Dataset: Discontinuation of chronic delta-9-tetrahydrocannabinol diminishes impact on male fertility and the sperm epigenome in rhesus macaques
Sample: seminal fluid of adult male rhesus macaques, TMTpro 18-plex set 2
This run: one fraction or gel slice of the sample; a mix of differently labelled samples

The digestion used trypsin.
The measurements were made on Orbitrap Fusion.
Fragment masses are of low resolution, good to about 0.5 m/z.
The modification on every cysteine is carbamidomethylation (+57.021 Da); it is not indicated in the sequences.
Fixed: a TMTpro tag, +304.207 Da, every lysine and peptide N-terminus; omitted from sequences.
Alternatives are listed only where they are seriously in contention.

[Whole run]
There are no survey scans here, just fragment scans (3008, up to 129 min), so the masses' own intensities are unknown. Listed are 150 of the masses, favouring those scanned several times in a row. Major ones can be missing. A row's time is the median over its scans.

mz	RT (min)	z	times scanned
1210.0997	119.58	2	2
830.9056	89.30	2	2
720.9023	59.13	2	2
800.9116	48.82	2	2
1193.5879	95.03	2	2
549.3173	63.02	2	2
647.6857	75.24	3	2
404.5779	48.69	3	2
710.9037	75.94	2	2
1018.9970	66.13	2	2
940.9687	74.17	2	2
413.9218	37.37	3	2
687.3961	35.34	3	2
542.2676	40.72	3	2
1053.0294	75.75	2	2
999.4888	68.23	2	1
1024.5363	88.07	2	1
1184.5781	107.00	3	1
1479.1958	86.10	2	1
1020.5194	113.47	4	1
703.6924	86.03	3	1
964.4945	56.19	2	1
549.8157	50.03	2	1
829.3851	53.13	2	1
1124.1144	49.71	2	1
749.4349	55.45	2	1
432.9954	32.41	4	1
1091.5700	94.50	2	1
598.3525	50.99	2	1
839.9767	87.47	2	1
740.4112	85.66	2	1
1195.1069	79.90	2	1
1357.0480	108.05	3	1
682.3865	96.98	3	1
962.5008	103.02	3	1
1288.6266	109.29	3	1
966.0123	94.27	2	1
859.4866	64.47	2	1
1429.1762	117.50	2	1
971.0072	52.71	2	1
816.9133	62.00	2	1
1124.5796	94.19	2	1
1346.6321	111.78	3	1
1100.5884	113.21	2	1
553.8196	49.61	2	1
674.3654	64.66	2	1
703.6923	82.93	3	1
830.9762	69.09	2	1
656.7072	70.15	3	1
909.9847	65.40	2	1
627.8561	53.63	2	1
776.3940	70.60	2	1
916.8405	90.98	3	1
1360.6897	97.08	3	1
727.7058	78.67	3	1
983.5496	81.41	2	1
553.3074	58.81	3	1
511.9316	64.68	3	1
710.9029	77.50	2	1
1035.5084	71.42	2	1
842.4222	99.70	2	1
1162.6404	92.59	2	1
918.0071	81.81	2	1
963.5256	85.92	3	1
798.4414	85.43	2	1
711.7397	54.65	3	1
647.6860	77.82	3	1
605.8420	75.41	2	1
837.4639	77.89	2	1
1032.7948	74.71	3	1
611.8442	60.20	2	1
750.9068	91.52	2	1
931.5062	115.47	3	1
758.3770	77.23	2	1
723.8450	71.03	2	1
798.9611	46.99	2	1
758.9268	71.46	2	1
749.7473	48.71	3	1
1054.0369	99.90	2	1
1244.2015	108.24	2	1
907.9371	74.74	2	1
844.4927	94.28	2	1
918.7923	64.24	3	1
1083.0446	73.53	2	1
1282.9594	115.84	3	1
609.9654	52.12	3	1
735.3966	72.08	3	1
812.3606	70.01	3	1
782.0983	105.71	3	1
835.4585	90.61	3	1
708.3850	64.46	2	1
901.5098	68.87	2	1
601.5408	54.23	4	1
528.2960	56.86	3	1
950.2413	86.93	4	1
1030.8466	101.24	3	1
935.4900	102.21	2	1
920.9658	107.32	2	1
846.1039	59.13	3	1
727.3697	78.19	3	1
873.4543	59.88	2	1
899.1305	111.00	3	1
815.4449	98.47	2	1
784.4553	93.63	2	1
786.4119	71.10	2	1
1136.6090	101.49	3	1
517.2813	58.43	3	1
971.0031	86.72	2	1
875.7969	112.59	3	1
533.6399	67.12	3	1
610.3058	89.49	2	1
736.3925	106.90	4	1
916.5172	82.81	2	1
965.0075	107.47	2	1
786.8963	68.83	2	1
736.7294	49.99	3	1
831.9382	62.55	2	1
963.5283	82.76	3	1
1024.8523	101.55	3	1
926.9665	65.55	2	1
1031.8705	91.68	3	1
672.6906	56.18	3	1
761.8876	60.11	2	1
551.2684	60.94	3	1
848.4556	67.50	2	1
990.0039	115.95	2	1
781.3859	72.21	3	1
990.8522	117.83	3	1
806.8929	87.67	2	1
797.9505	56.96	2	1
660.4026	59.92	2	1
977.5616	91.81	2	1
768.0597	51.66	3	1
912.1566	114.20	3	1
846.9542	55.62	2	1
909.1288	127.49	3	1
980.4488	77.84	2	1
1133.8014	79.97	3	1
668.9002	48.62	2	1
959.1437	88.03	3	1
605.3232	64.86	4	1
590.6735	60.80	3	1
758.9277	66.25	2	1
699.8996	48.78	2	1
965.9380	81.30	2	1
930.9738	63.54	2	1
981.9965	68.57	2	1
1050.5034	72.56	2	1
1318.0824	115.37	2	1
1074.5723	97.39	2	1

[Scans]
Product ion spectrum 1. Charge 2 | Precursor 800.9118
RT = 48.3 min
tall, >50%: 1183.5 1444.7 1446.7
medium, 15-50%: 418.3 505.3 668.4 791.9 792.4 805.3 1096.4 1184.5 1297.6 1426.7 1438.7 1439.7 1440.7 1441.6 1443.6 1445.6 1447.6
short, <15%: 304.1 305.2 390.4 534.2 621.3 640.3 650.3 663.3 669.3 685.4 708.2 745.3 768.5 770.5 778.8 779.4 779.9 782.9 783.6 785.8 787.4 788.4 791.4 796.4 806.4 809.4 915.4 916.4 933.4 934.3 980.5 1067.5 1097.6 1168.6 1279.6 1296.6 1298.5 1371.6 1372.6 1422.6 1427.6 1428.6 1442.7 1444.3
Sequence: ISYQPSSTEER
Confidence in the match: 99%
Source protein: Semenogelin II (A0A5F8AN13)
Assigned peaks: 304.1 is y2 | 390.4 is a1 | 418.3 is b1 | 505.3 is b2 | 534.2 is y4 | 621.3 is y5 | 640.3 is a3 | 650.3 is b3-H2O | 668.4 is b3 | 669.3 is b3 iso1 | 708.2 is y6 | 768.5 is a4 | 779.4 is b4-NH3 | 787.4 is y7-H2O | 791.9 is precursor-H2O++ | 796.4 is b4 | 805.3 is y7 | 806.4 is y7 iso1 | 915.4 is y8-H2O | 916.4 is y8-NH3 | 933.4 is y8 | 934.3 is y8 iso1 | 980.5 is b6 | 1067.5 is b7 | 1096.4 is y9 | 1097.6 is y9 iso1 | 1168.6 is b8 | 1183.5 is y10 | 1184.5 is y10 iso1 | 1279.6 is b9-H2O | 1297.6 is b9 | 1298.5 is b9 iso1 | 1426.7 is b10 | 1427.6 is b10 iso1

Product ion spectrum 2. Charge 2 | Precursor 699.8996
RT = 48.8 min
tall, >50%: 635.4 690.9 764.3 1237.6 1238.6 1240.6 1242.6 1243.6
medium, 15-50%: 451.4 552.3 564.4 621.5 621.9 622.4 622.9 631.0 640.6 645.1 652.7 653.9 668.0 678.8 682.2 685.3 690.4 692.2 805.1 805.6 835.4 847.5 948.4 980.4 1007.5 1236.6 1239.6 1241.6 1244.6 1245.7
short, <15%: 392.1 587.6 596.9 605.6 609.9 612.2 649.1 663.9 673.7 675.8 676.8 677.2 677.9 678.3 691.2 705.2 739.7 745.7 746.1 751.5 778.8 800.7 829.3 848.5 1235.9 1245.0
Sequence: SCPDAIK
Confidence in the match: 99%
Source protein: Tetraspanin (CD9, F7GKZ6)
Assigned peaks: 392.1 is b1 | 451.4 is y1 | 552.3 is b2 | 564.4 is y2 | 635.4 is y3 | 690.9 is precursor-H2O++ | 764.3 is b4 | 835.4 is b5 | 847.5 is y5 | 848.5 is y5 iso1 | 948.4 is b6 | 1007.5 is y6

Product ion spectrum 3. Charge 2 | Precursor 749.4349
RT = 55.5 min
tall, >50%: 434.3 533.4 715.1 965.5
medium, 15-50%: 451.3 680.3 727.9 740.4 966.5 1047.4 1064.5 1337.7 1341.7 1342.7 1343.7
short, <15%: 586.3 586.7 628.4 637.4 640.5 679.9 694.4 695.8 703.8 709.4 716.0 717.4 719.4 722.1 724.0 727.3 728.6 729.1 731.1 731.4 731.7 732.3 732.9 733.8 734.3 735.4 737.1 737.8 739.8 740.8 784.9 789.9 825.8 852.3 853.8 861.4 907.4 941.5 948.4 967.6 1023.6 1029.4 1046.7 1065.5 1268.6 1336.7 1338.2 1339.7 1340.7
Sequence: EVPCASVK
Confidence in the match: 99%
Source protein: Complement component C7 (C7, A0A1D5Q0A8)
Assigned peaks: 434.3 is b1 | 451.3 is y1 | 533.4 is b2 | 637.4 is y3 | 740.4 is precursor-H2O++ | 861.4 is b5 | 948.4 is b6 | 965.5 is y6 | 966.5 is y6 iso1 | 1029.4 is b7-H2O | 1047.4 is b7 | 1064.5 is y7 | 1065.5 is y7 iso1

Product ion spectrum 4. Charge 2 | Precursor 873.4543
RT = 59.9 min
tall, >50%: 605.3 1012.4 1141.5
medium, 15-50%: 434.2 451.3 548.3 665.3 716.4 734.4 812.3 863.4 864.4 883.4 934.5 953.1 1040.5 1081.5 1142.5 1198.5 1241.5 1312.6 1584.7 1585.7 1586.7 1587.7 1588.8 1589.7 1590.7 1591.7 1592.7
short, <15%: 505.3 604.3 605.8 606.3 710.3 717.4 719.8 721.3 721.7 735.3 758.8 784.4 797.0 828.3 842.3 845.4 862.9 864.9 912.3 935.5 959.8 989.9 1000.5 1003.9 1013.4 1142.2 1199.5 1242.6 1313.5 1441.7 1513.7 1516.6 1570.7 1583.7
Sequence: EACFAEEGPK
Confidence in the match: 99%
Source protein: Albumin (ALB, Q28522)
Assigned peaks: 434.2 is b1 | 451.3 is y1 | 505.3 is b2 | 548.3 is y2 | 605.3 is y3 | 665.3 is b3 | 716.4 is y4-H2O | 734.4 is y4 | 735.3 is y4 iso1 | 784.4 is a4 | 812.3 is b4 | 845.4 is y5-H2O | 863.4 is y5 | 864.4 is precursor-H2O++ | 883.4 is b5 | 934.5 is y6 | 935.5 is y6 iso1 | 1012.4 is b6 | 1013.4 is b6 iso1 | 1081.5 is y7 | 1141.5 is b7 | 1198.5 is b8 | 1199.5 is b8 iso1 | 1241.5 is y8 | 1242.6 is y8 iso1 | 1312.6 is y9 | 1313.5 is y9 iso1

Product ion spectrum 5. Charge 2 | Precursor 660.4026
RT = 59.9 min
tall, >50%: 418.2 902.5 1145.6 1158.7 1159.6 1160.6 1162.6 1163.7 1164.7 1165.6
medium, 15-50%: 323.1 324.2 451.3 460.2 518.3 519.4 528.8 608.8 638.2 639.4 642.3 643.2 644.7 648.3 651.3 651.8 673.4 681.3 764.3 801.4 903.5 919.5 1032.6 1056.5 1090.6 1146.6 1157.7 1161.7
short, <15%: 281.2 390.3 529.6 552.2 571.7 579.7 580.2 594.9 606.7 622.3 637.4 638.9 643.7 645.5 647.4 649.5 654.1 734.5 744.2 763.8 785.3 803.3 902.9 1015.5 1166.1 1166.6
Sequence: ITQSNAILR
Confidence in the match: 99%
Source protein: glutathione transferase (GSTM3, A0A5F8ATQ8)
Assigned peaks: 390.3 is a1 | 418.2 is b1 | 519.4 is b2 | 647.4 is b3 | 651.8 is precursor-H2O++ | 673.4 is y6 | 734.5 is b4 | 801.4 is y7 | 902.5 is y8 | 919.5 is b6 | 1015.5 is b7-NH3 | 1032.6 is b7 | 1145.6 is b8 | 1146.6 is b8 iso1

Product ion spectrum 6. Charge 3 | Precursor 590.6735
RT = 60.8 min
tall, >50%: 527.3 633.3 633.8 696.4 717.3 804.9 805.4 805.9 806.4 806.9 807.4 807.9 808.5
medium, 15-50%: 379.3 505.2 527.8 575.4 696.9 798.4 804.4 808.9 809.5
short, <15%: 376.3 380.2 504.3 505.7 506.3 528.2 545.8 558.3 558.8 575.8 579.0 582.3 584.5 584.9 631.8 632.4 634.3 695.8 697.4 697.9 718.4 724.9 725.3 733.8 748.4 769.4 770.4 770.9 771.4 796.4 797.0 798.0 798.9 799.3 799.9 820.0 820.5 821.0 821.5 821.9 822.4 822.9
Sequence: AEPDKIEGFR
Confidence in the match: 99%
Source protein: Phosphoglycerate kinase (PGK2, F7H0D2)
Assigned peaks: 376.3 is b1 | 379.3 is y3 | 380.2 is y3 iso1 | 505.2 is b2 | 527.3 is y6++ | 575.4 is b5++ | 631.8 is b6++ | 633.3 is y8++ | 696.4 is b7++ | 717.3 is b4 | 718.4 is b4 iso1 | 724.9 is b8++ | 798.4 is b9++

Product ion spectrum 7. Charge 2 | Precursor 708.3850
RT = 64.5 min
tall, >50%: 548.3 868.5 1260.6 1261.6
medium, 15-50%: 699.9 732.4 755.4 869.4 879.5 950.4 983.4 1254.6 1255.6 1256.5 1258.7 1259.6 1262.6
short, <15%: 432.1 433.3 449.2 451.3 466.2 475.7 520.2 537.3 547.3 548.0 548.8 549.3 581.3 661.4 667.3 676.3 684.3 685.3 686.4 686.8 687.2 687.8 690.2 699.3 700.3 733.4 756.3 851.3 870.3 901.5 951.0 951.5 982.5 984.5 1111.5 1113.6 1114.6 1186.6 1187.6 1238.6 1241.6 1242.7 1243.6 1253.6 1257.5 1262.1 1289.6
Sequence: QDIAFAYQR
Confidence in the match: 99%
Source protein: Annexin (ANXA2, F7H0C7)
Assigned peaks: 433.3 is b1 | 449.2 is y3-NH3 | 466.2 is y3 | 537.3 is y4 | 548.3 is b2 | 661.4 is b3 | 667.3 is y5-NH3 | 684.3 is y5 | 685.3 is y5 iso1 | 699.3 is precursor-H2O++ | 732.4 is b4 | 733.4 is b4 iso1 | 755.4 is y6 | 756.3 is y6 iso1 | 868.5 is y7 | 869.4 is y7 iso1 | 879.5 is b5 | 950.4 is b6 | 983.4 is y8 | 984.5 is y8 iso1 | 1113.6 is b7 | 1114.6 is b7 iso1 | 1241.6 is b8 | 1242.7 is b8 iso1

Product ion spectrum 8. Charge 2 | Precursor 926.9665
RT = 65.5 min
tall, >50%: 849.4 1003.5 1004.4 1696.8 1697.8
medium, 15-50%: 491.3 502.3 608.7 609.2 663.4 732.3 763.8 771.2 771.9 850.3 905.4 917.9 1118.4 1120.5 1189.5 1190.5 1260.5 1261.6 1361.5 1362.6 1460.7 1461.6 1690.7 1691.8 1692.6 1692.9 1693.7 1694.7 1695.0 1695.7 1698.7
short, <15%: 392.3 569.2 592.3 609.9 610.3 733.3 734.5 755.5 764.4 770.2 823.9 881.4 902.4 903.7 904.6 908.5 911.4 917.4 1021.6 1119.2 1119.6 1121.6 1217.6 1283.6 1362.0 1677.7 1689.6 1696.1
Sequence: SVTEQGAELSNEER
Confidence in the match: 90%
Source protein: 14-3-3 protein zeta/delta (YWHAZ, F7HBD4)
Assigned peaks: 392.3 is b1 | 491.3 is b2 | 592.3 is b3 | 849.4 is b5 | 850.3 is b5 iso1 | 917.9 is precursor-H2O++ | 1004.4 is y9 | 1261.6 is y11 | 1362.6 is y12 | 1461.6 is y13

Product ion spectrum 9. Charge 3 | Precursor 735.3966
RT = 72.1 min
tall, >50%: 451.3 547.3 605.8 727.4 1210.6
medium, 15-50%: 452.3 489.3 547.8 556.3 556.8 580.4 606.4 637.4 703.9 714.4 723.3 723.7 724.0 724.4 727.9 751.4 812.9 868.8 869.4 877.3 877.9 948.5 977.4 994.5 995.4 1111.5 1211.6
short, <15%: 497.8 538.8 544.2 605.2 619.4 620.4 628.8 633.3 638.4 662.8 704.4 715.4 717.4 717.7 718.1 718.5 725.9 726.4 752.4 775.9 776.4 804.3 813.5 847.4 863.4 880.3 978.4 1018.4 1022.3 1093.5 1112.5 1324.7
Sequence: NLTVDTYVNENGEK
Confidence in the match: 99%
Source protein: Protein-glutamine gamma-glutamyltransferase 4 (TGM4, A0A5F8AHV0)
Assigned peaks: 451.3 is y1 | 452.3 is y1 iso1 | 497.8 is y6++ | 547.3 is y7++ | 556.3 is b7++ | 580.4 is y2 | 605.2 is a3 | 605.8 is b8++ | 619.4 is y3-H2O | 628.8 is y8++ | 633.3 is b3 | 637.4 is y3 | 638.4 is y3 iso1 | 662.8 is b9++ | 727.4 is b10++ | 751.4 is y4 | 752.4 is y4 iso1 | 812.9 is b12++ | 847.4 is b5 | 863.4 is y5-NH3 | 877.3 is b13++ | 880.3 is y5 | 948.5 is b6 | 994.5 is y6 | 995.4 is y6 iso1 | 1093.5 is y7 | 1210.6 is b8 | 1211.6 is b8 iso1 | 1324.7 is b9

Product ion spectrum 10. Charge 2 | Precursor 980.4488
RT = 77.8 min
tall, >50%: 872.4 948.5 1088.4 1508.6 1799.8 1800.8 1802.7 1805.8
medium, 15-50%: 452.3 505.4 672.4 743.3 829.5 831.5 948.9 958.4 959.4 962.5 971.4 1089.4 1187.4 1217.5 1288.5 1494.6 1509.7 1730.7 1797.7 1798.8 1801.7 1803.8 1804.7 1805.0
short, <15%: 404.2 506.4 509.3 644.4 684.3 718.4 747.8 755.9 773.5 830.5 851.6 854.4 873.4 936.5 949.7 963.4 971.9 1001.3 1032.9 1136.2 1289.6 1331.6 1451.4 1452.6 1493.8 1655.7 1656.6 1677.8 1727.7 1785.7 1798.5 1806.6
Sequence: FGYTVSEENYMCR
Confidence in the match: 99%
Source protein: Glucosamine 6-phosphate N-acetyltransferase (GNPNAT1, F7BLF8)
Assigned peaks: 452.3 is b1 | 509.3 is b2 | 644.4 is a3 | 672.4 is b3 | 743.3 is y5 | 773.5 is b4 | 854.4 is b5-H2O | 872.4 is y6 or b5 | 971.4 is precursor-H2O++ | 1001.3 is y7 | 1088.4 is y8 | 1089.4 is y8 iso1 | 1187.4 is y9 | 1217.5 is b8 | 1288.5 is y10 | 1289.6 is y10 iso1 | 1331.6 is b9 | 1451.4 is y11 | 1452.6 is y11 iso1 | 1494.6 is b10 | 1508.6 is y12 | 1509.7 is y12 iso1 | 1785.7 is b12

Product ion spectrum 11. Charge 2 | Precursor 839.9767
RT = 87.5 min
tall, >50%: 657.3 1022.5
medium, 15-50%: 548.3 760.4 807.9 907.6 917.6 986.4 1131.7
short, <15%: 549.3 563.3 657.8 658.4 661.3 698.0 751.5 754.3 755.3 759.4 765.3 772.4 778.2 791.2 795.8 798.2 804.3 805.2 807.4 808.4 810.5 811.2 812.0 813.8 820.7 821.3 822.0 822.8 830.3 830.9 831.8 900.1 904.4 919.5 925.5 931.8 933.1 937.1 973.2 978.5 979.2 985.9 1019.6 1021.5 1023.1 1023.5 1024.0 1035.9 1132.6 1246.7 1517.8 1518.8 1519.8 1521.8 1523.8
Sequence: QDIVFDGIAQIR
Confidence in the match: 99%
Source protein: 72 kDa type IV collagenase (MMP2, H9Z1R6)
Assigned peaks: 548.3 is b2 | 549.3 is b2 iso1 | 657.3 is y6 | 661.3 is b3 | 760.4 is b4 | 772.4 is y7 | 830.9 is precursor-H2O++ | 907.6 is b5 | 919.5 is y8 | 1022.5 is b6 | 1131.7 is y10 | 1132.6 is y10 iso1 | 1246.7 is y11

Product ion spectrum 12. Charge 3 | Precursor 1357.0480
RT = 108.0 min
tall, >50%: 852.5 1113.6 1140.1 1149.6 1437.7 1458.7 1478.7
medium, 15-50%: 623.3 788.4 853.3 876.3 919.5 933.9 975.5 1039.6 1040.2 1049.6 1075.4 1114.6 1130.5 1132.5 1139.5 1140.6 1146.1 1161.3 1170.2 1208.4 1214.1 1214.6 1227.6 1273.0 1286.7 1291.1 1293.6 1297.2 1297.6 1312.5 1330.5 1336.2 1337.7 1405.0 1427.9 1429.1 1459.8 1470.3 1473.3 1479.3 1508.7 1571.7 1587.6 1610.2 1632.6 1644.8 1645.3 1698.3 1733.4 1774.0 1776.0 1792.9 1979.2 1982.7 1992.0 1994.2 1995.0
Sequence: KDPEGLFLQDNIVAEFSVDETGQM(+15.99)SATAK
Confidence in the match: 99%
Source protein: Retinol-binding protein 4 (RBP4, F7GF01)
Assigned peaks: 623.3 is y3 | 852.5 is b2 | 853.3 is b2 iso1 | 1039.6 is b13++ | 1075.4 is b14++ | 1113.6 is y8 | 1114.6 is y8 iso1 | 1140.1 is b15++ | 1214.6 is y9 | 1297.2 is b18-H2O++ | 1337.7 is y22++ | 1458.7 is y11 | 1459.8 is y11 iso1 | 1478.7 is b21++ | 1571.7 is b23++ | 1644.8 is y13 | 1979.2 is b12 | 1992.0 is y16

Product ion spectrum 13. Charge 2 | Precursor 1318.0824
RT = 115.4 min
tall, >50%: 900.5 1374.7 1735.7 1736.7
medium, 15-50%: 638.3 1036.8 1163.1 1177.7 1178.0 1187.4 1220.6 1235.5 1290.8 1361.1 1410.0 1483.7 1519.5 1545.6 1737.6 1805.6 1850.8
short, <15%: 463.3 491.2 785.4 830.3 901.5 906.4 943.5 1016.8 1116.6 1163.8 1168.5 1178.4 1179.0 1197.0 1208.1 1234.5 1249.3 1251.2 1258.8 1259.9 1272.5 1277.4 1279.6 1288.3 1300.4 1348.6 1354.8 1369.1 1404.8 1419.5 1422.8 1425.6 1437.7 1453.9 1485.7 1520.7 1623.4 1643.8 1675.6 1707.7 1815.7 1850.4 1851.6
Sequence: WFFN(+0.98)SETGECELFAYGGCR
Confidence in the match: 90%
Source protein: Serine peptidase inhibitor, Kunitz type 3 (SPINT3, G7N4Q1)
Assigned peaks: 463.3 is a1 | 491.2 is b1 | 638.3 is b2 | 785.4 is b3 | 830.3 is y7 | 900.5 is b4 | 901.5 is b4 iso1 | 943.5 is y8 | 1116.6 is b6 | 1361.1 is y11 | 1519.5 is y13 | 1520.7 is y13 iso1 | 1545.6 is b10-H2O | 1675.6 is b11-NH3 | 1735.7 is y15 | 1736.7 is y15 iso1 | 1805.6 is b12 | 1850.8 is y16 | 1851.6 is y16 iso1

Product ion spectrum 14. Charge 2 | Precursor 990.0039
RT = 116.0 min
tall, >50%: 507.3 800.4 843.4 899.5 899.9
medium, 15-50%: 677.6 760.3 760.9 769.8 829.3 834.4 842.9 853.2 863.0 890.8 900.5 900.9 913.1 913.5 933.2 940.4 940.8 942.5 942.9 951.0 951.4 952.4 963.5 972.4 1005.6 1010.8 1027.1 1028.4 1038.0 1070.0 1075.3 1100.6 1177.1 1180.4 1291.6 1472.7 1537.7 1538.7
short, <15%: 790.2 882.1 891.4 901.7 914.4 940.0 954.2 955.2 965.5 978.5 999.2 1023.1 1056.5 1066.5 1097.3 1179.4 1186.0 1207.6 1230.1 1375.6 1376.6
Sequence: TTPPVLDSDGSYFLY
Confidence in the match: 85%
Source protein: Ig-like domain-containing protein (F7HL06)
Assigned peaks: 507.3 is b2 | 800.4 is b5 | 913.5 is b6 | 914.4 is b6 iso1 | 951.4 is y8 | 1028.4 is b7 | 1066.5 is y9 | 1179.4 is y10 | 1375.6 is y12 | 1376.6 is y12 iso1 | 1472.7 is y13 | 1537.7 is b12 | 1538.7 is b12 iso1

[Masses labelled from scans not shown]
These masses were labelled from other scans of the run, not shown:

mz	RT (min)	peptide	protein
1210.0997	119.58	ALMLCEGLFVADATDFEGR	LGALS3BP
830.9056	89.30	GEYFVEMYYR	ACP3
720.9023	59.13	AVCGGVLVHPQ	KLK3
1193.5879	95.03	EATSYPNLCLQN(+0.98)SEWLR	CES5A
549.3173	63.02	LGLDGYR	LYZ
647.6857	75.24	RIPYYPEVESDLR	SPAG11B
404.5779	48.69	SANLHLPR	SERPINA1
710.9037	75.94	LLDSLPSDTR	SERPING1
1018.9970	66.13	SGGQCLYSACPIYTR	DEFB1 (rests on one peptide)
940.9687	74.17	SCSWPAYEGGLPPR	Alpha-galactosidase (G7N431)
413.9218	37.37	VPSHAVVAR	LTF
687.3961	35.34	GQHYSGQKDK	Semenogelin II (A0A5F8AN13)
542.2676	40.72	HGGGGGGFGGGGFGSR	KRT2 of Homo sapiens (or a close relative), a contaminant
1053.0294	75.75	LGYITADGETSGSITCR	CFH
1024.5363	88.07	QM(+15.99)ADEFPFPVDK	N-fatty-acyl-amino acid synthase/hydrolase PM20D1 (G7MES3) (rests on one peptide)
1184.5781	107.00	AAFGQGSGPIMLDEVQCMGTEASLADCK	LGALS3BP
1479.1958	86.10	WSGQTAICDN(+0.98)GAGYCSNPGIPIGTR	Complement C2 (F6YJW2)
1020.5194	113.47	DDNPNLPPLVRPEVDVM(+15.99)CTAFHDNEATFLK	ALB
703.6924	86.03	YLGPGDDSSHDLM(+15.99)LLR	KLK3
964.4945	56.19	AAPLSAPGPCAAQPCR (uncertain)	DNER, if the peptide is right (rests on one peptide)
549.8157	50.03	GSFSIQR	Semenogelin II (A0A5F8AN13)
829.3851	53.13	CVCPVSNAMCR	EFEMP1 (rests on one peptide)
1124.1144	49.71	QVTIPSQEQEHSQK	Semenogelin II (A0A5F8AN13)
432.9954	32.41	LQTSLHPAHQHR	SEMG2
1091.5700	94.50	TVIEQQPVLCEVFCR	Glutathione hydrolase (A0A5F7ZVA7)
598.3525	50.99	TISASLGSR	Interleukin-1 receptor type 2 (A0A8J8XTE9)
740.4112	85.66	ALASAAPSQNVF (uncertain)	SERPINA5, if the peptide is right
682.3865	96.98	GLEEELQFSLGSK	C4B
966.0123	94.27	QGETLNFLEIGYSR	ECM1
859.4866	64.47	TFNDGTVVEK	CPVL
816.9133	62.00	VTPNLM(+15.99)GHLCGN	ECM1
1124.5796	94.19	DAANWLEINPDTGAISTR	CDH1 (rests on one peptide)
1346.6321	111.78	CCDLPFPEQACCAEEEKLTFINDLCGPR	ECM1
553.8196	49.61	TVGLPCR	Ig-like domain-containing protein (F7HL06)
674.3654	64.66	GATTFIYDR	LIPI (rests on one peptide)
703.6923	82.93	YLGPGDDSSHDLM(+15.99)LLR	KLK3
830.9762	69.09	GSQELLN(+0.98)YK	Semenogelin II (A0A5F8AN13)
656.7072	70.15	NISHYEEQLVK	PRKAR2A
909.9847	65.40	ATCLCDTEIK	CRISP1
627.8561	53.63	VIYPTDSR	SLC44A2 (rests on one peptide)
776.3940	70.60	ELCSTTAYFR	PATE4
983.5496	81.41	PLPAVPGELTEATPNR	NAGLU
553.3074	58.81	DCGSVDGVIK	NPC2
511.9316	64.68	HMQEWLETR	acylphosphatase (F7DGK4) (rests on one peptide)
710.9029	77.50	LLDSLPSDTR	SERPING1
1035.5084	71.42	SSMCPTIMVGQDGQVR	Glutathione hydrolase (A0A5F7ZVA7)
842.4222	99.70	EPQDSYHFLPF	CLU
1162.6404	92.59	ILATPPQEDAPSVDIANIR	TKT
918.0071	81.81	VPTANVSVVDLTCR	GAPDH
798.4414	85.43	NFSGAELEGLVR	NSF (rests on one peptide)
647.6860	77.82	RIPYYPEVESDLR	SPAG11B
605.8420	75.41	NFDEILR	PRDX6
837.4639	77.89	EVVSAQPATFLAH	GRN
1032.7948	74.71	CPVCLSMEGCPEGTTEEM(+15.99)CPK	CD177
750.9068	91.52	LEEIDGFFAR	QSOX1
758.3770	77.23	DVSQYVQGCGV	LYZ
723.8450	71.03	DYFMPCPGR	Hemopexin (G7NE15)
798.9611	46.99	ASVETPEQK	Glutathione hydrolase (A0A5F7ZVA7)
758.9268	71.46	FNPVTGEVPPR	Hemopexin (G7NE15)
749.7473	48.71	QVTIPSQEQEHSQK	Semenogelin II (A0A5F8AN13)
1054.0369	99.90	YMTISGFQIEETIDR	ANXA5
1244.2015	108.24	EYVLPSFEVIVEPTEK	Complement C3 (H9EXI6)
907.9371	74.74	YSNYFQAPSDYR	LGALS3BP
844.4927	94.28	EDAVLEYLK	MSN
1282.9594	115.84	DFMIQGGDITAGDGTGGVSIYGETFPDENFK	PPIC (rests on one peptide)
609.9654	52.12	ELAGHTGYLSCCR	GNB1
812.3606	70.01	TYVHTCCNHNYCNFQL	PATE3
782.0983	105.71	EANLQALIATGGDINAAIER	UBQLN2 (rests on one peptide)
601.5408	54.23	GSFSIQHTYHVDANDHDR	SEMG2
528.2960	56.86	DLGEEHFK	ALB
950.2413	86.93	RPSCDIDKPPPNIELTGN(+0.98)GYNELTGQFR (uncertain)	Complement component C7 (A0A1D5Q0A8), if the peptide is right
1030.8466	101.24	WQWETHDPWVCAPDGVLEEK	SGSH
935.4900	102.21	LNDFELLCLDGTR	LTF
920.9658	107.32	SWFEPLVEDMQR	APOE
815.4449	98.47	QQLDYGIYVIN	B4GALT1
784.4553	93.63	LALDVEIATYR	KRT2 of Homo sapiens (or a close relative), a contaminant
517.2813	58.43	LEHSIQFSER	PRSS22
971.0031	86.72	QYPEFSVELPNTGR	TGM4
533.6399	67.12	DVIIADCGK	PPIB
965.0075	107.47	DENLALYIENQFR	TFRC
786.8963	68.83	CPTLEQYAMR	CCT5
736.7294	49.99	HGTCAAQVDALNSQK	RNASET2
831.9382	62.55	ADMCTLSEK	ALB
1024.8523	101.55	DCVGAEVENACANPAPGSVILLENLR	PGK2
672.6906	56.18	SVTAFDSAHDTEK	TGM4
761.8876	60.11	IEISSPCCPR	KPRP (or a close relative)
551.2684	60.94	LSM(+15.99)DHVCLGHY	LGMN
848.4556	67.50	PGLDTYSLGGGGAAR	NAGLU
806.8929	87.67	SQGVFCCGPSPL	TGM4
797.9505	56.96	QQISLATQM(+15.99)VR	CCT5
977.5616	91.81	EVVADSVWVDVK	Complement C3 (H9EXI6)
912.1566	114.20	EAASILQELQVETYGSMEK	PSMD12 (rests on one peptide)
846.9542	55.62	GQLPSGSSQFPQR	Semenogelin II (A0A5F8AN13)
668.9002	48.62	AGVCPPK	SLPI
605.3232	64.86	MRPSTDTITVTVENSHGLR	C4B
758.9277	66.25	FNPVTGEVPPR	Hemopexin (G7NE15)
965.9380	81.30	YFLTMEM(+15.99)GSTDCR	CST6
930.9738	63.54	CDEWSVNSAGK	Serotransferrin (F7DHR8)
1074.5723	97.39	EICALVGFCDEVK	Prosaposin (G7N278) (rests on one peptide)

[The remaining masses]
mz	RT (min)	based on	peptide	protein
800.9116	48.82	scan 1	ISYQPSSTEER	Semenogelin II (A0A5F8AN13)
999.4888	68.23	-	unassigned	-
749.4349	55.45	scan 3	EVPCASVK	Complement component C7 (A0A1D5Q0A8)
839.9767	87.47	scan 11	QDIVFDGIAQIR	MMP2
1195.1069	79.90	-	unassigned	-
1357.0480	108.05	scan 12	KDPEGLFLQDNIVAEFSVDETGQM(+15.99)SATAK	RBP4
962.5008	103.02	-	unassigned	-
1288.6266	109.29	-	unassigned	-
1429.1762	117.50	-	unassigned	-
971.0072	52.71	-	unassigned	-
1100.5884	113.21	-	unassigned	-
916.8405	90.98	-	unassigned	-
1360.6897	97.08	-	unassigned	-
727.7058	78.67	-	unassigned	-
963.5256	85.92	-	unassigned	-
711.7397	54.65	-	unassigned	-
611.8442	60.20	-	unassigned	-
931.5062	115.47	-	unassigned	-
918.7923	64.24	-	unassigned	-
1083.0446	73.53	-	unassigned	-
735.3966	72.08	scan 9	NLTVDTYVNENGEK	TGM4
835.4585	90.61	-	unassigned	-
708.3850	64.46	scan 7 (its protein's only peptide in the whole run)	QDIAFAYQR	ANXA2 (rests on one peptide)
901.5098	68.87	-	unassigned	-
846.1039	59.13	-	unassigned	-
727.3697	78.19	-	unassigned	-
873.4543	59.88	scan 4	EACFAEEGPK	ALB
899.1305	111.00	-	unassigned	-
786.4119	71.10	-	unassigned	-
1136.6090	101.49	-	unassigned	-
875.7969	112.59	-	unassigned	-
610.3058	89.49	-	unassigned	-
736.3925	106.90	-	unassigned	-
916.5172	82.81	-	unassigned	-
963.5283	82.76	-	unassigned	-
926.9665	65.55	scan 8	SVTEQGAELSNEER	YWHAZ
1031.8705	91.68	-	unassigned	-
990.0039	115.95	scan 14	TTPPVLDSDGSYFLY	Ig-like domain-containing protein (F7HL06)
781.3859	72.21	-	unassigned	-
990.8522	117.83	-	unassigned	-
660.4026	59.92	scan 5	ITQSNAILR	GSTM3
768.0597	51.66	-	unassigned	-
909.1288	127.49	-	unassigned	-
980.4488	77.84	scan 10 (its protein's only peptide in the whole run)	FGYTVSEENYMCR	GNPNAT1 (rests on one peptide)
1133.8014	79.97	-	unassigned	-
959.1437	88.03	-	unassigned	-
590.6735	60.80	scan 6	AEPDKIEGFR	PGK2
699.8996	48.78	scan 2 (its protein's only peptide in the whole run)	SCPDAIK	CD9 (rests on one peptide)
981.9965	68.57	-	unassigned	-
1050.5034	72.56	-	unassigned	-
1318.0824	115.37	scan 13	WFFN(+0.98)SETGECELFAYGGCR	SPINT3

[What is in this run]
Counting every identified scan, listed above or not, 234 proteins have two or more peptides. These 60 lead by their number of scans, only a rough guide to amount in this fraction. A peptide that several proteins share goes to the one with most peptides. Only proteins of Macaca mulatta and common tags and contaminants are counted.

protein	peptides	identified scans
Albumin (ALB, Q28522)	41	133
Protein-glutamine gamma-glutamyltransferase 4 (TGM4, A0A5F8AHV0)	47	131
Semenogelin II (A0A5F8AN13)	47	83
Glutathione hydrolase (LOC700936, A0A5F7ZVA7)	15	65
Lactotransferrin (LTF, F7BYZ5)	20	39
IGKV1-25*01 (IGKV1-25, A0AA48P8S7)	3	39
Extracellular matrix protein 1 (ECM1, A0A5K1UPK1)	22	37
Serpin family A member 3 (SERPINA3, F6SL92)	13	36
Semenogelin-2 (SEMG2, Q95196)	21	35
Serpin family A member 5 (SERPINA5, A0A5F8AF89)	13	32
WAP four-disulfide core domain protein 5 (SLPI, A0A5F7ZQ54)	14	29
Ig-like domain-containing protein (F7HL06)	12	25
Alpha-1-antitrypsin (SERPINA1, F6U0C8)	11	24
IGHG1*03 (IGHG1, A0AA48P936)	6	23
Prostaglandin-H2 D-isomerase (PTGDS, F7EEW0)	9	21
Clusterin (CLU, A0A5F7ZJ02)	13	20
Complement C3 (C3, H9EXI6)	12	19
Prostate-specific antigen (KLK3, P33619)	9	19
acid phosphatase (ACP3, F7FVP6)	9	19
Ribonuclease T2 (RNASET2, F7ASF6)	3	17
Beta-hexosaminidase (HEXB, A0A5F7ZGX4)	12	16
Complement factor H (CFH, H9H3P6)	9	16
Galectin-3-binding protein (LGALS3BP, A0A5F8ARF6)	5	15
BPI fold-containing family B member 1 (BPIFB1, A0A5F8A3R2)	4	15
Serotransferrin (TF, F7DHR8)	14	14
Keratin, type I cytoskeletal 10 (KRT10, P13645, Homo sapiens), a common contaminant	11	14
Keratin, type II cytoskeletal 2 epidermal (KRT2, P35908, Homo sapiens), a common contaminant	9	14
Cystatin E/M (CST6, A0A5F8AIP9)	6	14
Actin, cytoplasmic 1 (ACTB, A0A1D5QZ28)	9	13
Cystatin-C (CST3, O19092)	7	13
Lipocalin 2 (LCN2, H9H4D4)	5	13
Complement component C7 (C7, A0A1D5Q0A8)	11	12
Keratin, type II cytoskeletal 1 (KRT1, P04264, Homo sapiens), a common contaminant	10	12
Polymeric immunoglobulin receptor (PIGR, F6WY82)	9	12
Lysozyme C (LYZ, P30201)	7	12
Complement C4-B preproprotein (C4B, H9YW54)	9	11
Keratin, type I cytoskeletal 9 (KRT9, P35527, Homo sapiens), a common contaminant	8	11
Carboxylic ester hydrolase (CES5A, F7AIM4)	5	11
Hemopexin (EGK_06541, G7NE15)	5	11
Phosphoglycerate kinase (PGK2, F7H0D2)	8	10
NPC intracellular cholesterol transporter 2 (NPC2, I0FNJ1)	6	10
Cation-independent mannose-6-phosphate receptor (IGF2R, F6RDI1)	9	9
Ig-like domain-containing protein (EGK_21453, G8F172)	8	9
CD177 molecule (CD177, F7H098)	7	9
Dipeptidase 3 (DPEP3, F7G4B9)	6	9
N-sulfoglucosamine sulfohydrolase (SGSH, F7HHZ9)	6	9
Ig-like domain-containing protein (H9H2V9)	5	9
Beta-microseminoprotein (MSMB, P25142)	4	9
Ig-like domain-containing protein (LOC106999628, A0A5F7ZS87)	2	9
Ribosome-binding protein 1 (RRBP1, F6TEB4)	8	8
Lysosomal alpha-glucosidase (GAA, F7AD90)	7	8
Ig-like domain-containing protein (F7GMK4)	6	8
Glyceraldehyde-3-phosphate dehydrogenase (GAPDH, I2CWU4)	6	8
Apolipoprotein E (APOE, Q28502)	7	7
Dipeptidyl peptidase 4 (DPP4, F6VRB0)	7	7
Angiotensin-converting enzyme (ACE, A0A1D5R9B8)	6	7
Ectonucleotide pyrophosphatase/phosphodiesterase family member 3 (EGK_15350, G7MQD3)	6	7
Sulfhydryl oxidase (QSOX1, H9YYW9)	6	7
Heat shock protein 90 alpha family class A member 1 (HSP90AA1, A0A5F8ARZ4)	6	7
Lymphocyte cytosolic protein 1 (LCP1, F7HQU5)	6	7